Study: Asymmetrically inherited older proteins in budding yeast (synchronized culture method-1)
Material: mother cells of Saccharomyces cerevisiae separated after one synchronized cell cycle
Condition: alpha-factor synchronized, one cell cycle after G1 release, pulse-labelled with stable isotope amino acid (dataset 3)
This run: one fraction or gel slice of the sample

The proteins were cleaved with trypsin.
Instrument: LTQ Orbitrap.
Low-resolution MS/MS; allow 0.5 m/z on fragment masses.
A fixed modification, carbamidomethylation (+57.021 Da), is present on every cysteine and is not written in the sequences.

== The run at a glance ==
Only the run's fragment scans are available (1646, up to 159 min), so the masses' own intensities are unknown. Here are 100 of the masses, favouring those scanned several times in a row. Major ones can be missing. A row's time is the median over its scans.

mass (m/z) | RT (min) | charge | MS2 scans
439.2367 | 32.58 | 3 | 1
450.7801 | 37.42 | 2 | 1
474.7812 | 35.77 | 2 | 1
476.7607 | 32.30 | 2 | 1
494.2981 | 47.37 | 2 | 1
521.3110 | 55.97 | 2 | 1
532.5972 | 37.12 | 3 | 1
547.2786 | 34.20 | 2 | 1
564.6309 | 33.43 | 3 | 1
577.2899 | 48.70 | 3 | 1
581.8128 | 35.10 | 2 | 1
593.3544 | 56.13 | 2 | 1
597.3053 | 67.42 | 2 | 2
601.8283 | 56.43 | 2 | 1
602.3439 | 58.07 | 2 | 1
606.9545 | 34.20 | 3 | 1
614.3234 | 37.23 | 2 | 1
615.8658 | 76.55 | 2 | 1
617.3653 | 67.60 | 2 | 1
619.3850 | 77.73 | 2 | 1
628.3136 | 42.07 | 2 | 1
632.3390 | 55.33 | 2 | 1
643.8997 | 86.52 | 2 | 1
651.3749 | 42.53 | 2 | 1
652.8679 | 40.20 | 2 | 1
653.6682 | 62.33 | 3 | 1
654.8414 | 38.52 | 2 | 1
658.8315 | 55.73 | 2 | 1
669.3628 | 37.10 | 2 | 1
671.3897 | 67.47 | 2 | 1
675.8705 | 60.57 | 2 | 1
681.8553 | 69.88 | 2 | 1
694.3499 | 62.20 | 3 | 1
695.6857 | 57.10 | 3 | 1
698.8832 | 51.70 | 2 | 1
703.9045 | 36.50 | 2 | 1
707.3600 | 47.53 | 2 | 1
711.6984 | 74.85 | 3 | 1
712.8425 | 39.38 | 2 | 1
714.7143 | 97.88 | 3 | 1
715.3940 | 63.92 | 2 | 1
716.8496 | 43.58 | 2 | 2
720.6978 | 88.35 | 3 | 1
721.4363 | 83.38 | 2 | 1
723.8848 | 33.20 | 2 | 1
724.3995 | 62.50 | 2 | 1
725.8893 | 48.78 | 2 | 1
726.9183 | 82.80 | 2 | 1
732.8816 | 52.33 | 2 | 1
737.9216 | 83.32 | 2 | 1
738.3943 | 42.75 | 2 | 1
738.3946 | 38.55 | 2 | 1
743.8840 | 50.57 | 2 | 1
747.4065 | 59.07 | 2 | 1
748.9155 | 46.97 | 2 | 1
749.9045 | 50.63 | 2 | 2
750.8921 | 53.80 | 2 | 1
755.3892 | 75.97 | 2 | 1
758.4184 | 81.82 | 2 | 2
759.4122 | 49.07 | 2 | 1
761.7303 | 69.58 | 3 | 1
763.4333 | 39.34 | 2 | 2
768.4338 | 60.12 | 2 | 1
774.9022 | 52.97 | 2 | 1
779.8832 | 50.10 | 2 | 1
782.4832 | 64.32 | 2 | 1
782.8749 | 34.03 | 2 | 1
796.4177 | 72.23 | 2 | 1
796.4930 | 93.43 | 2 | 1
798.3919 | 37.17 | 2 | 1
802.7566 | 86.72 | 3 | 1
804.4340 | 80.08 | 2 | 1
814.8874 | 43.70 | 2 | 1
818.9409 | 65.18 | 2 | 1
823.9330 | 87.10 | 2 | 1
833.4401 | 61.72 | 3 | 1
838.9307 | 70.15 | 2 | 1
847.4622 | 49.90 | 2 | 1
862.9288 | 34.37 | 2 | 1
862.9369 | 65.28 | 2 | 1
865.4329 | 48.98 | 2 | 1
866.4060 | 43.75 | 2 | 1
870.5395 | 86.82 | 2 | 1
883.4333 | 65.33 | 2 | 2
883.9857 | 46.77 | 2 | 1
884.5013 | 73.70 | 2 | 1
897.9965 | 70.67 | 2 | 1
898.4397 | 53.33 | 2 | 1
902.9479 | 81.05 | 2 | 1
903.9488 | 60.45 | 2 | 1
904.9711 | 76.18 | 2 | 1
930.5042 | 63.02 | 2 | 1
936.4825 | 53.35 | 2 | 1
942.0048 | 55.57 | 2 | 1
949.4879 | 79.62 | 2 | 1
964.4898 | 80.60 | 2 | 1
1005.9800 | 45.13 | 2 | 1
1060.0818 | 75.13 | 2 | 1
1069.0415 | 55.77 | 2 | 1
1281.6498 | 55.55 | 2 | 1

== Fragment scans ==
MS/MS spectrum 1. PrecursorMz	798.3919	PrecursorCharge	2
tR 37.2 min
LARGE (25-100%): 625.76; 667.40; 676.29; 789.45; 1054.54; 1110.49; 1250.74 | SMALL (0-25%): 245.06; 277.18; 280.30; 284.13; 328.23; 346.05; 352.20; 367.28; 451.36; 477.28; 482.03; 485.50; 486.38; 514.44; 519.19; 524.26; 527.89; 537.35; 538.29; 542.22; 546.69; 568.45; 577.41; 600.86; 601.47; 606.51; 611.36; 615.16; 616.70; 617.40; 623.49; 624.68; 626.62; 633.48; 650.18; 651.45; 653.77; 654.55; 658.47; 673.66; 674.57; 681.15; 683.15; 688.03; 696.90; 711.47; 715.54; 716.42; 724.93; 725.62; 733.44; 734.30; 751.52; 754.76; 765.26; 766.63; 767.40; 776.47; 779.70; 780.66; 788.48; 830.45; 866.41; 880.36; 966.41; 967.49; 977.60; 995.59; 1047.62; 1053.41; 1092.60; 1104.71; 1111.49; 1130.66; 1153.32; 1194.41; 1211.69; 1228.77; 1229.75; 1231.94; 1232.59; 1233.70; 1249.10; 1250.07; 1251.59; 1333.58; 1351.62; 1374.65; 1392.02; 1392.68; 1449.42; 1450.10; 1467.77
Candidate peptides:
1. FPTPVSHNDDLYGK[Label:13C(6)] [0.99]
Assignments:
* 625.76 = y11++
* 1250.74 = y11+
* 676.29 = y12++
* 667.40 = y12-H2O++
* 1054.54 = y9+
* 1110.49 = b10+
* 789.45 = parent-H2O++
* 995.59 = b9+
* 486.38 = y4+
* 1351.62 = y12+
* 601.47 = y5+
* 766.63 = b7+
* 967.49 = y8+
* 830.45 = y7+
* 724.93 = y13++
* 328.23 = b3-H2O+
* 527.89 = y9++
* 1092.60 = b10-H2O+
* 542.22 = b5+
* 1232.59 = y11-H2O+
* 1111.49 = b10+ M+1
* 880.36 = b8+
* 977.60 = b9-H2O+
* 514.44 = a5+
* 1251.59 = y11+ M+1
* 524.26 = b5-H2O+
* 245.06 = b2+
* 611.36 = b6-H2O+

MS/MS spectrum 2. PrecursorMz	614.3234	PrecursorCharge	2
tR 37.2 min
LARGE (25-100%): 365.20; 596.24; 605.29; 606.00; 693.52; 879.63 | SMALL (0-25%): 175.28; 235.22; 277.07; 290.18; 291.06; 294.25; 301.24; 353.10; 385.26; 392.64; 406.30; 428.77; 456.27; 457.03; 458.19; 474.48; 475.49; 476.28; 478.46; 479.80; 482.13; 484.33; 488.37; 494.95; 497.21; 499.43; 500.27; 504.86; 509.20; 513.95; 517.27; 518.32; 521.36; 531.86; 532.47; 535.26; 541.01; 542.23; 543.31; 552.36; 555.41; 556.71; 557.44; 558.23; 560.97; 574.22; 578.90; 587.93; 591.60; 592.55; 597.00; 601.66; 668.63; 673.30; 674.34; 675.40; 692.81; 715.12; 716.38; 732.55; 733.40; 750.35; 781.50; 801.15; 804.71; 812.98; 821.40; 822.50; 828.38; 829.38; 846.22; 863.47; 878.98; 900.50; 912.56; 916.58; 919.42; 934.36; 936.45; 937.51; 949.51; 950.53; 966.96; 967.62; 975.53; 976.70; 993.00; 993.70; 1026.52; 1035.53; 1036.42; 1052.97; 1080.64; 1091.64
Candidate peptides:
1. FSNGETNIALR[Label:13C(6)] [0.99]
Assignments:
* 605.29 = parent-H2O++
* 693.52 = y6+
* 365.20 = y3+
* 879.63 = y8+
* 497.21 = y9++
* 993.70 = y9+
* 592.55 = y5+
* 822.50 = y7+
* 294.25 = y2+
* 488.37 = y9-H2O++
* 863.47 = b8+
* 535.26 = b5+
* 478.46 = y4+
* 916.58 = b9-H2O+
* 518.32 = b5-NH3+
* 517.27 = b5-H2O+
* 406.30 = b4+
* 1080.64 = y10+
* 750.35 = b7+
* 235.22 = b2+

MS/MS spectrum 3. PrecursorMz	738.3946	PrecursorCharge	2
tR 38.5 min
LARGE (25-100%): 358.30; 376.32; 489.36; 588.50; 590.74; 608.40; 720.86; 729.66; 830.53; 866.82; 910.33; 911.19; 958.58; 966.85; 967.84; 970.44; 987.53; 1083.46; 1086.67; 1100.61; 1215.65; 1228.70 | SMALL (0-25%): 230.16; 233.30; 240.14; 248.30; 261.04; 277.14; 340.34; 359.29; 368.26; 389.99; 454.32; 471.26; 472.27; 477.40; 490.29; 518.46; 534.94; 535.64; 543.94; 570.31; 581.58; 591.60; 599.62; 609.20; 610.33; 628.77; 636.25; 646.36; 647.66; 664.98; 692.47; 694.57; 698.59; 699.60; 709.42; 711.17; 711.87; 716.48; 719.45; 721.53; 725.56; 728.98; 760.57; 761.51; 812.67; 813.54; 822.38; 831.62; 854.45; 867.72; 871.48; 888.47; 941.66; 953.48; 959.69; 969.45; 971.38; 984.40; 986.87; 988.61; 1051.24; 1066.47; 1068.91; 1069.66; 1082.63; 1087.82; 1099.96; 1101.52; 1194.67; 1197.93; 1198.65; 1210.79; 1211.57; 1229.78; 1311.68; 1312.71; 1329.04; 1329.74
Candidate peptides:
1. FLEQQNQVLQTK [0.99]
Assignments:
* 489.36 = y4+
* 830.53 = y7+
* 1228.70 = b10+
* 958.58 = y8+
* 1086.67 = y9+
* 1100.61 = b9+
* 987.53 = b8+
* 588.50 = y5+
* 376.32 = y3+
* 1215.65 = y10+
* 729.66 = parent-H2O++
* 608.40 = y10++
* 358.30 = y3-H2O+
* 716.48 = y6+
* 248.30 = y2+
* 646.36 = b5+
* 760.57 = b6+
* 534.94 = y9-H2O++
* 1069.66 = y9-NH3+
* 1329.74 = b11+
* 1211.57 = b10-NH3+
* 871.48 = b7-NH3+
* 543.94 = y9++
* 888.47 = b7+
* 518.46 = b4+
* 233.30 = a2+
* 1082.63 = b9-H2O+
* 941.66 = y8-NH3+
* 969.45 = b8-H2O+
* 664.98 = y11++
* 1198.65 = y10-NH3+
* 959.69 = y8+ M+1
* 1229.78 = b10+ M+1
* 813.54 = y7-NH3+
* 761.51 = b6+ M+1
* 1210.79 = b10-H2O+
* 831.62 = y7+ M+1
* 1087.82 = y9+ M+1
* 1101.52 = b9+ M+1
* 230.16 = y2-H2O+
* 988.61 = b8+ M+1

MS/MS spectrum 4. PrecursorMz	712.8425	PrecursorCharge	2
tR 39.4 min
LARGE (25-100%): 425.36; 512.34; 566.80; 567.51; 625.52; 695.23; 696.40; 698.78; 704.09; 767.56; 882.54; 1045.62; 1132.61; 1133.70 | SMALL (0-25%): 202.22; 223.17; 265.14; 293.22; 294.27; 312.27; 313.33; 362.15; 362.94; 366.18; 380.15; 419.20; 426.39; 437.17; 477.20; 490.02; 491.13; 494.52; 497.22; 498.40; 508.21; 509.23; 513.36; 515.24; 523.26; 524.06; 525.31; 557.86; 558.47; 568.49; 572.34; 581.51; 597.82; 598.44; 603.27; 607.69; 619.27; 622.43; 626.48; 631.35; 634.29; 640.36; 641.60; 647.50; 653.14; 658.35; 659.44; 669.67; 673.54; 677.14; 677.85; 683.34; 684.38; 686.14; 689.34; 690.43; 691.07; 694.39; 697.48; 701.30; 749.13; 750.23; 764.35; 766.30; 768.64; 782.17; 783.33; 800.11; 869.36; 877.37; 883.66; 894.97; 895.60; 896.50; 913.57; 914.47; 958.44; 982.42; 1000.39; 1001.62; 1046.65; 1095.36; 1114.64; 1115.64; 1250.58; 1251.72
Candidate peptides:
1. YESYDAALSLHR [0.99]
Assignments:
* 512.34 = y4+
* 704.09 = parent-H2O++
* 1132.61 = y10+
* 566.80 = y10++
* 625.52 = y5+
* 696.40 = y6+
* 767.56 = y7+
* 882.54 = y8+
* 1133.70 = y10+ M+1
* 1045.62 = y9+
* 425.36 = y3+
* 1250.58 = b11+
* 768.64 = y7+ M+1
* 293.22 = b2+
* 697.48 = y6+ M+1
* 658.35 = b5+
* 883.66 = y8+ M+1
* 513.36 = y4+ M+1
* 626.48 = y5+ M+1
* 312.27 = y2+
* 557.86 = y10-H2O++
* 1046.65 = y9+ M+1
* 265.14 = a2+
* 913.57 = b8+
* 1251.72 = b11+ M+1
* 622.43 = y11-H2O++
* 362.15 = b3-H2O+
* 523.26 = y9++
* 380.15 = b3+
* 631.35 = y11++
* 640.36 = b5-H2O+
* 659.44 = b5+ M+1
* 982.42 = b9-H2O+
* 914.47 = b8+ M+1
* 525.31 = b4-H2O+
* 1115.64 = y10-NH3+
* 701.30 = a6+
* 426.39 = y3+ M+1
* 1114.64 = y10-H2O+
* 515.24 = a4+

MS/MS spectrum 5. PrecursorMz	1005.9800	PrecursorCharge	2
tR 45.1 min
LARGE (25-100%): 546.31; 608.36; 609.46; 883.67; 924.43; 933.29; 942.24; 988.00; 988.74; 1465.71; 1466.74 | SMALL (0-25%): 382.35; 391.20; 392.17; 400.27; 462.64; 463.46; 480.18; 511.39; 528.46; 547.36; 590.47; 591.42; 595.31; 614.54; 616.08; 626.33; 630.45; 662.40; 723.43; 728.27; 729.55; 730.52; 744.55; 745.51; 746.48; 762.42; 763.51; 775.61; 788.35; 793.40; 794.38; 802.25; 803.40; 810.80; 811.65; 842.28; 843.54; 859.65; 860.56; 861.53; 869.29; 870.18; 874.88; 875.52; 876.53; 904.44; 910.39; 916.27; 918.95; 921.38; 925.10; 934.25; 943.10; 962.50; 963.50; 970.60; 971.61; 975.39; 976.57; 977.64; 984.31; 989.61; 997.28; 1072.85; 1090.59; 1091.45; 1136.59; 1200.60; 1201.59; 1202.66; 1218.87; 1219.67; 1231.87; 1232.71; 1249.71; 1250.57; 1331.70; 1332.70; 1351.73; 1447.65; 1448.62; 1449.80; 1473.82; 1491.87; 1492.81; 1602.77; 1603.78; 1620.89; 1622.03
Candidate peptides:
1. KFDECIQNTITDHYVK [0.99]
Assignments:
* 933.29 = b15++ or y15-H2O++
* 1465.71 = b12+
* 883.67 = b14++
* 942.24 = y15++
* 546.31 = y4+
* 1466.74 = b12+ M+1
* 997.28 = parent-H2O++
* 859.65 = y14-H2O++
* 1603.78 = y13-NH3+
* 793.40 = b6+
* 762.42 = y6+
* 1090.59 = y9+
* 1620.89 = y13+
* 1491.87 = y12+
* 1201.59 = y10-NH3+
* 875.52 = y7+
* 1602.77 = b13+
* 976.57 = y8+
* 1249.71 = b10+
* 392.17 = y3-NH3+
* 1448.62 = b12-NH3+
* 1492.81 = y12+ M+1
* 391.20 = b3+
* 1622.03 = y13+ M+1
* 1091.45 = y9+ M+1
* 1250.57 = b10+ M+1
* 921.38 = b7+
* 1447.65 = b12-H2O+
* 1332.70 = b11-H2O+
* 876.53 = y7+ M+1
* 1202.66 = y10-NH3+ M+1
* 763.51 = y6+ M+1
* 1136.59 = b9+
* 794.38 = b6+ M+1
* 1473.82 = y12-H2O+
* 1200.60 = y10-H2O+
* 977.64 = y8+ M+1
* 904.44 = b7-NH3+
* 547.36 = y4+ M+1
* 1331.70 = y11+
* 1449.80 = b12-NH3+ M+1
* 662.40 = b5-H2O+

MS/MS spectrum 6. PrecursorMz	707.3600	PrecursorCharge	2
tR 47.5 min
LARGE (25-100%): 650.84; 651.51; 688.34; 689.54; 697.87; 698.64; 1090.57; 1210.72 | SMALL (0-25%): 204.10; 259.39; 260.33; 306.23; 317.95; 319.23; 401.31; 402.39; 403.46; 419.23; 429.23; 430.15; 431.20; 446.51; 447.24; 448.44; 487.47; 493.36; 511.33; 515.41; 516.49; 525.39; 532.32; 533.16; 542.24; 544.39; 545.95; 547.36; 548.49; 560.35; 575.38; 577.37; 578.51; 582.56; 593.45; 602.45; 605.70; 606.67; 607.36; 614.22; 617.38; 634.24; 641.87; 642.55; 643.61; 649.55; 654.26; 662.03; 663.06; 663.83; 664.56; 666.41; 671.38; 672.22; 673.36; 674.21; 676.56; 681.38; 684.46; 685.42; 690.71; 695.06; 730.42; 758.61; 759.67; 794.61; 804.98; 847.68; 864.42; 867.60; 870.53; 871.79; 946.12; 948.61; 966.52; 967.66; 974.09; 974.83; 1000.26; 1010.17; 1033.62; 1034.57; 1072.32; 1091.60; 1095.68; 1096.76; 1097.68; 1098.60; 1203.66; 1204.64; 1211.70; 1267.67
Candidate peptides:
1. IPIGYWHVEDGK [0.99]
Assignments:
* 650.84 = y11++
* 698.64 = parent-H2O++
* 1090.57 = y9+
* 1210.72 = b10+
* 602.45 = y10++
* 870.53 = y7+
* 1203.66 = y10+
* 684.46 = y6+
* 966.52 = b8+
* 545.95 = y9++
* 1211.70 = b10+ M+1
* 1095.68 = b9+
* 448.44 = y4+
* 1091.60 = y9+ M+1
* 1033.62 = y8+
* 547.36 = y5+
* 867.60 = b7+
* 685.42 = y6+ M+1
* 544.39 = b5+
* 1204.64 = y10+ M+1
* 516.49 = a5+
* 1096.76 = b9+ M+1
* 319.23 = y3+
* 730.42 = b6+
* 306.23 = b3-H2O+
* 1034.57 = y8+ M+1
* 666.41 = y6-H2O+
* 967.66 = b8+ M+1
* 1267.67 = b11+
* 948.61 = b8-H2O+
* 548.49 = y5+ M+1

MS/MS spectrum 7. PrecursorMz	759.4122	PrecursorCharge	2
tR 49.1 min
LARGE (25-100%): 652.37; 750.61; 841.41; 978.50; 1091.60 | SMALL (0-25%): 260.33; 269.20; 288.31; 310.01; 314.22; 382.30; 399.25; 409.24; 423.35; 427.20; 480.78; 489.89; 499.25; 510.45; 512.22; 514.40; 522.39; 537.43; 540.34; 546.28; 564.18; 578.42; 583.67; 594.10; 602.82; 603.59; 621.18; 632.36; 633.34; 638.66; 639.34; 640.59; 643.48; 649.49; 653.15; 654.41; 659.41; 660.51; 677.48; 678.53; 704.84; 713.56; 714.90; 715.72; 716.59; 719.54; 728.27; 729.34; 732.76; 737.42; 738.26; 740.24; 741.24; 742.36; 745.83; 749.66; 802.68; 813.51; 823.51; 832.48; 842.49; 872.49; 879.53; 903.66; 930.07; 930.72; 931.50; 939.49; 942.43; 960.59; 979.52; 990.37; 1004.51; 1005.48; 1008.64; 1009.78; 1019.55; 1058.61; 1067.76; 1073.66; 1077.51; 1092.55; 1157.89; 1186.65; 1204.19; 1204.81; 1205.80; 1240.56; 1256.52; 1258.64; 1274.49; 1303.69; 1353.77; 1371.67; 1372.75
Candidate peptides:
1. TLVILHSDESYLK [0.99]
Assignments:
* 978.50 = y8+
* 841.41 = y7+
* 1091.60 = y9+
* 750.61 = parent-H2O++
* 652.37 = y11++
* 1204.81 = y10+
* 639.34 = y5+
* 602.82 = y10++
* 677.48 = b6+
* 979.52 = y8+ M+1
* 1008.64 = b9+
* 489.89 = y8++
* 879.53 = b8+
* 510.45 = y4+
* 1371.67 = b12+
* 314.22 = b3+
* 1092.55 = y9+ M+1
* 737.42 = y6-NH3+
* 659.41 = b6-H2O+
* 546.28 = y9++
* 427.20 = b4+
* 1303.69 = y11+
* 522.39 = b5-H2O+
* 649.49 = a6+
* 842.49 = y7+ M+1
* 409.24 = b4-H2O+
* 540.34 = b5+
* 1258.64 = b11+
* 1073.66 = y9-H2O+
* 1372.75 = b12+ M+1
* 1353.77 = b12-H2O+
* 1205.80 = y10+ M+1
* 399.25 = a4+
* 423.35 = y3+
* 1077.51 = b10-H2O+
* 260.33 = y2+
* 823.51 = y7-H2O+
* 660.51 = b6-H2O+ M+1
* 1186.65 = y10-H2O+
* 1009.78 = b9+ M+1
* 678.53 = b6+ M+1
* 738.26 = y6-NH3+ M+1

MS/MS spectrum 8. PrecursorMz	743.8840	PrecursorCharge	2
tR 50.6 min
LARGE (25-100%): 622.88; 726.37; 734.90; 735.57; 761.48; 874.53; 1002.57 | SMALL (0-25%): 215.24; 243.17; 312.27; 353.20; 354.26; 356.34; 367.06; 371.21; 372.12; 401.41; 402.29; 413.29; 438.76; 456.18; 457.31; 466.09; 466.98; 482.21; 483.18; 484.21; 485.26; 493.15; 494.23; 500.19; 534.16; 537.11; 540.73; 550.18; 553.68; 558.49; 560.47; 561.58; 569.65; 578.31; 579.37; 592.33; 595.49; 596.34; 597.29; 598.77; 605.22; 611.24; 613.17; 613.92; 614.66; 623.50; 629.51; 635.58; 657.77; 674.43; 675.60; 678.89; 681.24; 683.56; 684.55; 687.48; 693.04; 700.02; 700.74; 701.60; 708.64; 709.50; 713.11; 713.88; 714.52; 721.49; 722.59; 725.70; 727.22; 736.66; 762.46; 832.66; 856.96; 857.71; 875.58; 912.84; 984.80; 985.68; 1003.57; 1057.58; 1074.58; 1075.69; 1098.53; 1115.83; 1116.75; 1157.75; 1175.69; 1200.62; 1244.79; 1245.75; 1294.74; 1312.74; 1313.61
Candidate peptides:
1. LEELQISNFTHR [0.99]
Assignments:
* 761.48 = y6+
* 874.53 = y7+
* 726.37 = b6+
* 1002.57 = y8+
* 622.88 = y10++
* 734.90 = parent-H2O++
* 674.43 = y5+
* 762.46 = y6+ M+1
* 558.49 = y9++
* 613.92 = y10-H2O++
* 560.47 = y4+
* 1003.57 = y8+ M+1
* 875.58 = y7+ M+1
* 727.22 = b6+ M+1
* 413.29 = y3+
* 1115.83 = y9+
* 1244.79 = y10+
* 372.12 = b3+
* 485.26 = b4+
* 1312.74 = b11+
* 613.17 = b5+
* 675.60 = y5+ M+1
* 985.68 = y8-NH3+
* 709.50 = b6-NH3+
* 595.49 = b5-H2O+
* 243.17 = b2+
* 1313.61 = b11+ M+1
* 312.27 = y2+
* 561.58 = y4+ M+1
* 1074.58 = b9+
* 1245.75 = y10+ M+1
* 1116.75 = y9+ M+1
* 1157.75 = b10-H2O+
* 1175.69 = b10+
* 1075.69 = b9+ M+1
* 1294.74 = b11-H2O+
* 215.24 = a2+
* 457.31 = a4+
* 1057.58 = b9-NH3+

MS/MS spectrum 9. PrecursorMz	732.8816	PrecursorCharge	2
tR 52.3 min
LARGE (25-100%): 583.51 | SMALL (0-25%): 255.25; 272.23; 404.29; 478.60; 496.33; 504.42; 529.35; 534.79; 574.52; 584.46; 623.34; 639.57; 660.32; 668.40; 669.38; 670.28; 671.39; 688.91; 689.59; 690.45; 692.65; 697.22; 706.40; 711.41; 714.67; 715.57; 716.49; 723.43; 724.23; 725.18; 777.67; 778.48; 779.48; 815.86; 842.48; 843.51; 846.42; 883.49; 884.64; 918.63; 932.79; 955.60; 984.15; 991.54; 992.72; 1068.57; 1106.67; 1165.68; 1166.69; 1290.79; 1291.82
Candidate peptides:
1. WIPLLTAHENDR [0.99]
Assignments:
* 583.51 = y10++
* 1165.68 = y10+
* 842.48 = y7+
* 778.48 = b7-NH3+
* 670.28 = y5+
* 1166.69 = y10+ M+1
* 574.52 = y10-H2O++
* 955.60 = y8+
* 723.43 = y6-H2O+
* 623.34 = b5+
* 843.51 = y7+ M+1
* 671.39 = y5+ M+1
* 779.48 = b7-NH3+ M+1

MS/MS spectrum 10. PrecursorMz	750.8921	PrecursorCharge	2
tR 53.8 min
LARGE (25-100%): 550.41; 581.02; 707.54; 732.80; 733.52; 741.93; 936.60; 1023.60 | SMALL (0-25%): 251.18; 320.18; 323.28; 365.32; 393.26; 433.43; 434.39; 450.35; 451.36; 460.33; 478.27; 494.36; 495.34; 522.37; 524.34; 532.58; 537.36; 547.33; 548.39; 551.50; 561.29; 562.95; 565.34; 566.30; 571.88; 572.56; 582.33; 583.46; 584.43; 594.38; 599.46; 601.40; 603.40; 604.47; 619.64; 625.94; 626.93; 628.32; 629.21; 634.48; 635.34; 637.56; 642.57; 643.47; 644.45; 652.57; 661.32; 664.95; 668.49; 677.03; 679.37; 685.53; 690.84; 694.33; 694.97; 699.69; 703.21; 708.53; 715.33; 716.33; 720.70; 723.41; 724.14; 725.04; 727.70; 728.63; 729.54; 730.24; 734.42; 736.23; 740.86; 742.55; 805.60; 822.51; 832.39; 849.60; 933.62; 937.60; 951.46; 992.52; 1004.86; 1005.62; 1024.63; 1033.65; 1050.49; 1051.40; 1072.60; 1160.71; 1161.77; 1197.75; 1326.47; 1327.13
Candidate peptides:
1. INLHSSVAEVFER [0.99]
Assignments:
* 741.93 = parent-H2O++
* 1023.60 = y9+
* 733.52 = b7-H2O+ or y6-NH3+
* 581.02 = y10++
* 936.60 = y8+
* 550.41 = y4+
* 1160.71 = y10+
* 571.88 = y10-H2O++
* 628.32 = y11-H2O++
* 637.56 = y11++
* 565.34 = b5+
* 849.60 = y7+
* 679.37 = y5+
* 451.36 = y3+
* 1024.63 = y9+ M+1
* 694.33 = y12++
* 685.53 = y12-H2O++
* 478.27 = b4+
* 1050.49 = b10+
* 951.46 = b9+
* 822.51 = b8+
* 450.35 = a4+
* 937.60 = y8+ M+1
* 634.48 = b6-H2O+
* 551.50 = y4+ M+1
* 1005.62 = y9-H2O+
* 652.57 = b6+
* 547.33 = b5-H2O+
* 1161.77 = y10+ M+1
* 933.62 = b9-H2O+
* 566.30 = b5+ M+1
* 537.36 = a5+
* 1197.75 = b11+
* 460.33 = b4-H2O+
* 1051.40 = b10+ M+1
* 1033.65 = b10-NH3+
* 805.60 = b8-NH3+
* 323.28 = b3-H2O+

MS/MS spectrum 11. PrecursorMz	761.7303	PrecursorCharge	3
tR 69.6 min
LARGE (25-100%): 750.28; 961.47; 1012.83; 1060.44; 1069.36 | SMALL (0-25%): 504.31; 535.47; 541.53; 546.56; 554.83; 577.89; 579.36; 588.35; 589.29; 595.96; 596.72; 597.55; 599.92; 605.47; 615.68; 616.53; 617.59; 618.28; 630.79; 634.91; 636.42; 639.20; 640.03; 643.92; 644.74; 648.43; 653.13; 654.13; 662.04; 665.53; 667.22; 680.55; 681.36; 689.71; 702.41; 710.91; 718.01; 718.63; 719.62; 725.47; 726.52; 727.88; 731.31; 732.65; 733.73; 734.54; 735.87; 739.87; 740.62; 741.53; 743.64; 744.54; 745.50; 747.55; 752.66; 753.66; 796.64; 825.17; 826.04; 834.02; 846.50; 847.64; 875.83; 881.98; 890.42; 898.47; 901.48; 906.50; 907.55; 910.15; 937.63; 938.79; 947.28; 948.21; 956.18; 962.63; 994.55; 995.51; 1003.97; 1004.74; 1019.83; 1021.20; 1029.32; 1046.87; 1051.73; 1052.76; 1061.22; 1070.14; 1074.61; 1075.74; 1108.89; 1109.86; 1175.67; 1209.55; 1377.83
Candidate peptides:
1. IITHPNFNGNTLDNDIMLIK [0.99]
Assignments:
* 1069.36 = b19++
* 1060.44 = b19-H2O++ or b19-NH3++
* 961.47 = y8+
* 1012.83 = b18++
* 1003.97 = b18-NH3++ or b18-H2O++
* 605.47 = b11++
* 653.13 = b12-H2O++ or y17+++
* 719.62 = b13++
* 1074.61 = y9+
* 662.04 = b12++
* 956.18 = b17++
* 846.50 = y7+
* 994.55 = b9+
* 962.63 = y8+ M+1
* 579.36 = y10-H2O++
* 1175.67 = y10+
* 588.35 = y10++
* 995.51 = b9+ M+1
* 504.31 = y4+
* 1075.74 = y9+ M+1
* 847.64 = y7+ M+1
* 1209.55 = b11+

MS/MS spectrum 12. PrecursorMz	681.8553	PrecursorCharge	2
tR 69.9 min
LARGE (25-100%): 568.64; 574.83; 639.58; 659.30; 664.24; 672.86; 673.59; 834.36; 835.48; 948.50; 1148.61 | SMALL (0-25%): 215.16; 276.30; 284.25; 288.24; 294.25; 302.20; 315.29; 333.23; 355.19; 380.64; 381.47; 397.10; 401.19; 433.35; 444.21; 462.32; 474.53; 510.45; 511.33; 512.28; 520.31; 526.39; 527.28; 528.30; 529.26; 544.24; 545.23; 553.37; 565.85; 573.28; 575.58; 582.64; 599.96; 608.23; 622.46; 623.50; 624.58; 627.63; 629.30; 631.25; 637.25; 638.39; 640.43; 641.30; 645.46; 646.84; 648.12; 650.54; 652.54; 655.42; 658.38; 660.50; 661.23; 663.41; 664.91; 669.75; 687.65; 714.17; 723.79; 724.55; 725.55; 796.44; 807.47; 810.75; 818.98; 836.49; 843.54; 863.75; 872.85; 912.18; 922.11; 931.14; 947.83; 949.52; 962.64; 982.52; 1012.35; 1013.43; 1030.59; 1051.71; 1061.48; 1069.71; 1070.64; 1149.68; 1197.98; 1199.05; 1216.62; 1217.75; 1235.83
Candidate peptides:
1. TLSLNFPQEWK [0.99]
Assignments:
* 1148.61 = y9+
* 834.36 = y6+
* 672.86 = parent-H2O++
* 948.50 = y7+
* 574.83 = y9++
* 835.48 = y6+ M+1
* 1061.48 = y8+
* 658.38 = b6-H2O+
* 333.23 = y2+
* 1216.62 = b10+
* 511.33 = b5-H2O+
* 1030.59 = b9+
* 565.85 = y9-H2O++
* 949.52 = y7+ M+1
* 1149.68 = y9+ M+1
* 1013.43 = b9-NH3+
* 529.26 = b5+
* 284.25 = b3-H2O+
* 462.32 = y3+
* 1217.75 = b10+ M+1
* 444.21 = y3-H2O+
* 315.29 = y2-H2O+
* 215.16 = b2+
* 302.20 = b3+
* 573.28 = y4-NH3+

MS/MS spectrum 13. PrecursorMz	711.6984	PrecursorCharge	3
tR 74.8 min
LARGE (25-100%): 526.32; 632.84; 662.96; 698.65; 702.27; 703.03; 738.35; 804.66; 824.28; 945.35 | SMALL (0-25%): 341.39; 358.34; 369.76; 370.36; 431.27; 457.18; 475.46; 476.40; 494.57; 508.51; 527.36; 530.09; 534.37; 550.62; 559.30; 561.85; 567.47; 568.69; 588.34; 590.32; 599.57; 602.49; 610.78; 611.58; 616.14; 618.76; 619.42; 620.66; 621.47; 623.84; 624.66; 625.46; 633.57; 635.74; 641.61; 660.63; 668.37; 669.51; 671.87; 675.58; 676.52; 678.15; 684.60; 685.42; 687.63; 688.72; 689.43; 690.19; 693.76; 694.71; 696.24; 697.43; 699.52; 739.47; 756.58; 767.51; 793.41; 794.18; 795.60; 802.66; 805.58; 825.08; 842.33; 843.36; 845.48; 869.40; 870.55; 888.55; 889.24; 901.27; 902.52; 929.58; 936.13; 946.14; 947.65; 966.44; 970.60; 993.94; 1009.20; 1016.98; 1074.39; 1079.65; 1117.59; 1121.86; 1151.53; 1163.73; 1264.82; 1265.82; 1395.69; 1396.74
Candidate peptides:
1. FPLEIRPFYTMPDPANPK [0.99]
Assignments:
* 526.32 = y5+
* 738.35 = y7+
* 945.35 = y16++ or b16++
* 698.65 = b11++
* 804.66 = b13++
* 824.28 = y14++
* 632.84 = b10++
* 662.96 = y17+++
* 739.47 = y7+ M+1
* 527.36 = y5+ M+1
* 369.76 = y7++ or b6-H2O++
* 888.55 = y15++ or b15++
* 689.43 = y12++ or b11-H2O++
* 623.84 = b10-H2O++
* 1395.69 = b11+
* 756.58 = b6+
* 869.40 = y8+
* 993.94 = b17++ or y17++
* 1396.74 = b11+ M+1
* 767.51 = y13++
* 567.47 = y10++
* 1163.73 = b9+
* 870.55 = y8+ M+1
* 970.60 = y9+

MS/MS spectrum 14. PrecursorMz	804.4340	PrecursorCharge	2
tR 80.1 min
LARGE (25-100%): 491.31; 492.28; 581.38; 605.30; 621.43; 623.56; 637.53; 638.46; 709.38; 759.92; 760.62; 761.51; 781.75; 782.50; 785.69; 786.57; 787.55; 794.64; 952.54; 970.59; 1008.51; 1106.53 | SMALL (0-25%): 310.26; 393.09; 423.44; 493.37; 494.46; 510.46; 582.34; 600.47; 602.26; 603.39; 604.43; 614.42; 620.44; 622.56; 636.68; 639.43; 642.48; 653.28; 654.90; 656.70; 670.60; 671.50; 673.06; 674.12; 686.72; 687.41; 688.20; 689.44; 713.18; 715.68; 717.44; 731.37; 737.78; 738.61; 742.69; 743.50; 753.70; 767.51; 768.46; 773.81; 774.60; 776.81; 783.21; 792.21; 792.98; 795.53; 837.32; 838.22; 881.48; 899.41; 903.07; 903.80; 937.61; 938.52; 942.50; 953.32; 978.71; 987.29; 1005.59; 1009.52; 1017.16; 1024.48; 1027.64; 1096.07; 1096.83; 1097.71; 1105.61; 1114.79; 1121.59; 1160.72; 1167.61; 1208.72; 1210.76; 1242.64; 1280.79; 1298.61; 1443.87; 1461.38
Candidate peptides:
1. ASALGSLAEVAGSALYK [0.99]
Assignments:
* 638.46 = y6+
* 952.54 = b11-H2O+
* 605.30 = y12++
* 1008.51 = y10+
* 970.59 = b11+
* 581.38 = y5+
* 709.38 = y7+
* 937.61 = y9+
* 881.48 = b10-H2O+
* 494.46 = y4+
* 423.44 = y3+
* 620.44 = y6-H2O+
* 639.43 = y6+ M+1
* 310.26 = y2+
* 899.41 = b10+
* 1027.64 = b12+
* 1298.61 = b15+
* 938.52 = y9+ M+1
* 1114.79 = b13+
* 1167.61 = b14-H2O+
* 1280.79 = b15-H2O+
* 1443.87 = b16-H2O+
* 1121.59 = y11+
* 1208.72 = y12+
* 600.47 = b7+
* 731.37 = b16++

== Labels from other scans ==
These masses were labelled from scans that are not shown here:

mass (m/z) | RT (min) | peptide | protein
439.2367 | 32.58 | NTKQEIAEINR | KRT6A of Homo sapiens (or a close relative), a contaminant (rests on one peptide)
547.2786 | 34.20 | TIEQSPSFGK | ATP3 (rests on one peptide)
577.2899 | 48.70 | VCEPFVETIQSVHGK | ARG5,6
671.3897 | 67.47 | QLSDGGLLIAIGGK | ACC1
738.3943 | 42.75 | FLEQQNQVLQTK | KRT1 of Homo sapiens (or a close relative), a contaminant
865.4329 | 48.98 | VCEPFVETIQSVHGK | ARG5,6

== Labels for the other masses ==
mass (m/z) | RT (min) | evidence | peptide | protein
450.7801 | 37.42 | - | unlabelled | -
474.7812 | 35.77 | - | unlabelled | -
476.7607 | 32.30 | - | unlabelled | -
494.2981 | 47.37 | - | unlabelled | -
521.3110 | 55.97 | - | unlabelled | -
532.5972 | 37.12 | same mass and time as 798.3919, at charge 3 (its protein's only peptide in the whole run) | FPTPVSHNDDLYGK[Label:13C(6)] | RPL1A (rests on one peptide)
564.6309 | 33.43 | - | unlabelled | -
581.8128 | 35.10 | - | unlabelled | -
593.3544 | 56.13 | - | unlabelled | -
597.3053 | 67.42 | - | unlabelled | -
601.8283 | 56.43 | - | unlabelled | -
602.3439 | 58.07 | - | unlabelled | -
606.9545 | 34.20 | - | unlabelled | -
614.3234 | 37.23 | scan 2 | FSNGETNIALR[Label:13C(6)] | PRS5
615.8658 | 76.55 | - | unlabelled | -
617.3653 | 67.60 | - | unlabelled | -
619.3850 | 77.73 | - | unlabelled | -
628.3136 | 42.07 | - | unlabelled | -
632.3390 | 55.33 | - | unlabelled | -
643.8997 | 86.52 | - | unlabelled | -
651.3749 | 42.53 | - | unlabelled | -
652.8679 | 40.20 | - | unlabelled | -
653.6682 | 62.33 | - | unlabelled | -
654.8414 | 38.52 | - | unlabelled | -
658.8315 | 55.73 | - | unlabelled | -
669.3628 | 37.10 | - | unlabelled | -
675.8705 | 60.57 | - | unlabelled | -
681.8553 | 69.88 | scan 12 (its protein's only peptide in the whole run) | TLSLNFPQEWK | SEC21 (rests on one peptide)
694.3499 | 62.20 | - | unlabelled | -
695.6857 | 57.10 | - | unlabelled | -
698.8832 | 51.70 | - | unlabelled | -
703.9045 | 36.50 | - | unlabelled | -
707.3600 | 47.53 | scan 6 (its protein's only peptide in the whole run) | IPIGYWHVEDGK | YBR056W (rests on one peptide)
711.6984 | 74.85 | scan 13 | FPLEIRPFYTMPDPANPK | DPS1
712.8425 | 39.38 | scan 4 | YESYDAALSLHR | FAS2
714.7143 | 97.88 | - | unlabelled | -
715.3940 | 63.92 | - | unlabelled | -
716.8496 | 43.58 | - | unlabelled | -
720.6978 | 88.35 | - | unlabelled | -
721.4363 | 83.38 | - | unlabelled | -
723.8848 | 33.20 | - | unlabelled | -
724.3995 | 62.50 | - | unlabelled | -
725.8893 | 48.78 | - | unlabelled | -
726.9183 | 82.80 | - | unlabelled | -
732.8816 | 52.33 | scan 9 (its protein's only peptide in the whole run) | WIPLLTAHENDR | HBS1 (rests on one peptide)
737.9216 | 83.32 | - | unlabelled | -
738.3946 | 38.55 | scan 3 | FLEQQNQVLQTK | KRT1 of Homo sapiens (or a close relative), a contaminant
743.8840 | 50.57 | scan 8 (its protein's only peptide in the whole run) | LEELQISNFTHR | ARD1 (rests on one peptide)
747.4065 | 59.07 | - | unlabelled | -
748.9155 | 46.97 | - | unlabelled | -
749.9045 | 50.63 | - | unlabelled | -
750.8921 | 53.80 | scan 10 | INLHSSVAEVFER | CPS1
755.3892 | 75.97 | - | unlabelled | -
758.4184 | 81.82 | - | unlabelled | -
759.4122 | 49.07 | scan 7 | TLVILHSDESYLK | ILS1
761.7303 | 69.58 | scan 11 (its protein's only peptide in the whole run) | IITHPNFNGNTLDNDIMLIK | Trypsin (P00761) of Sus scrofa, a contaminant (rests on one peptide)
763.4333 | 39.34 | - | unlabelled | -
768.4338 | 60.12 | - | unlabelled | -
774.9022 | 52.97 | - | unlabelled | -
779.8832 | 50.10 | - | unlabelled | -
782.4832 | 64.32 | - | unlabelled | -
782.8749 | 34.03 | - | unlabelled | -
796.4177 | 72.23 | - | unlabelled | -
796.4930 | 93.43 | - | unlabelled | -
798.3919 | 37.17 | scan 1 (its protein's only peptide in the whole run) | FPTPVSHNDDLYGK[Label:13C(6)] | RPL1A (rests on one peptide)
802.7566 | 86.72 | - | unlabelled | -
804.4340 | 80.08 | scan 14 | ASALGSLAEVAGSALYK | GCN1
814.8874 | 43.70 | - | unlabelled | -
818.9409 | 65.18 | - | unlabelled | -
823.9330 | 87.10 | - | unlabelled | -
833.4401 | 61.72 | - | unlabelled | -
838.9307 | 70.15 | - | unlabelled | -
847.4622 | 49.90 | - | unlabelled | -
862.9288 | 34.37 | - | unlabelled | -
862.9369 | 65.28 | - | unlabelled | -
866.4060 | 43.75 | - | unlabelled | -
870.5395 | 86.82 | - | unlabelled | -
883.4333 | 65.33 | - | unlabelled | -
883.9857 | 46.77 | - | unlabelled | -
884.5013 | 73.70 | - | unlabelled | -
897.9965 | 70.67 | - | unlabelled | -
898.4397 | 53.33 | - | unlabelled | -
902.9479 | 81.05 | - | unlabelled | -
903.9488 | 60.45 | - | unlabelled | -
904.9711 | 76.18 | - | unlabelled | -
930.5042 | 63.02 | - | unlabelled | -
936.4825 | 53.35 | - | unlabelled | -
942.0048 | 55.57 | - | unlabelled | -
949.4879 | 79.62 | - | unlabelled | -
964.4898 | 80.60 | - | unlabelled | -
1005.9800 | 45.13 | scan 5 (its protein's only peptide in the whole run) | KFDECIQNTITDHYVK | GLR1 (rests on one peptide)
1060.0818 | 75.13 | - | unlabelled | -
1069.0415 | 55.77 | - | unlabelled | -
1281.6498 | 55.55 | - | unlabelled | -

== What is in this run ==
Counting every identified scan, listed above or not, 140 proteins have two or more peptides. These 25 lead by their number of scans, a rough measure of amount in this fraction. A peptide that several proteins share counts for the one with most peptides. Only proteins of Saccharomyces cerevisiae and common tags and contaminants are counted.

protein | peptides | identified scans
Fructose-bisphosphate aldolase (FBA1, P14540) | 4 | 37
Enolase 2 (ENO2, P00925) | 3 | 34
Phosphoglycerate kinase (PGK1, P00560) | 4 | 30
Heat shock protein SSA2 (SSA2, P10592) | 5 | 28
Glyceraldehyde-3-phosphate dehydrogenase 3 (TDH3, P00359) | 2 | 25
Pyruvate decarboxylase isozyme 1 (PDC1, P06169) | 3 | 21
Homocitrate dehydratase, mitochondrial (ACO2, P39533) | 2 | 20
Large ribosomal subunit protein eL31A (RPL31A, P0C2H8) (or a close relative) | 2 | 16
Pyruvate kinase 1 (CDC19, P00549) | 6 | 15
Fatty acid synthase subunit beta (FAS1, P07149) | 9 | 11
Fatty acid synthase subunit alpha (FAS2, P19097) | 8 | 10
Elongation factor 2 (EFT1, P32324) | 6 | 10
Alcohol dehydrogenase 1 (ADH1, P00330) | 3 | 10
Ribosome-associated molecular chaperone SSB2 (SSB2, P40150) | 6 | 9
ATP-dependent molecular chaperone HSC82 (HSC82, P15108) | 6 | 9
Acetyl-CoA carboxylase (ACC1, Q00955) | 8 | 8
Glucose-6-phosphate isomerase (PGI1, P12709) | 4 | 8
Elongation factor 1-alpha (TEF1, P02994) | 3 | 8
Large ribosomal subunit protein uL14A (RPL23A, P0CX41) | 2 | 8
Cystathionine beta-synthase (CYS4, P32582) | 5 | 7
S-adenosylmethionine synthase 2 (SAM2, P19358) | 4 | 7
Elongation factor 3A (YEF3, P16521) | 4 | 7
Import motor subunit, mitochondrial (SSC1, P0CS90) | 4 | 7
Magnesium-activated aldehyde dehydrogenase, cytosolic (ALD6, P54115) | 5 | 6
Hexokinase-2 (HXK2, P04807) | 3 | 6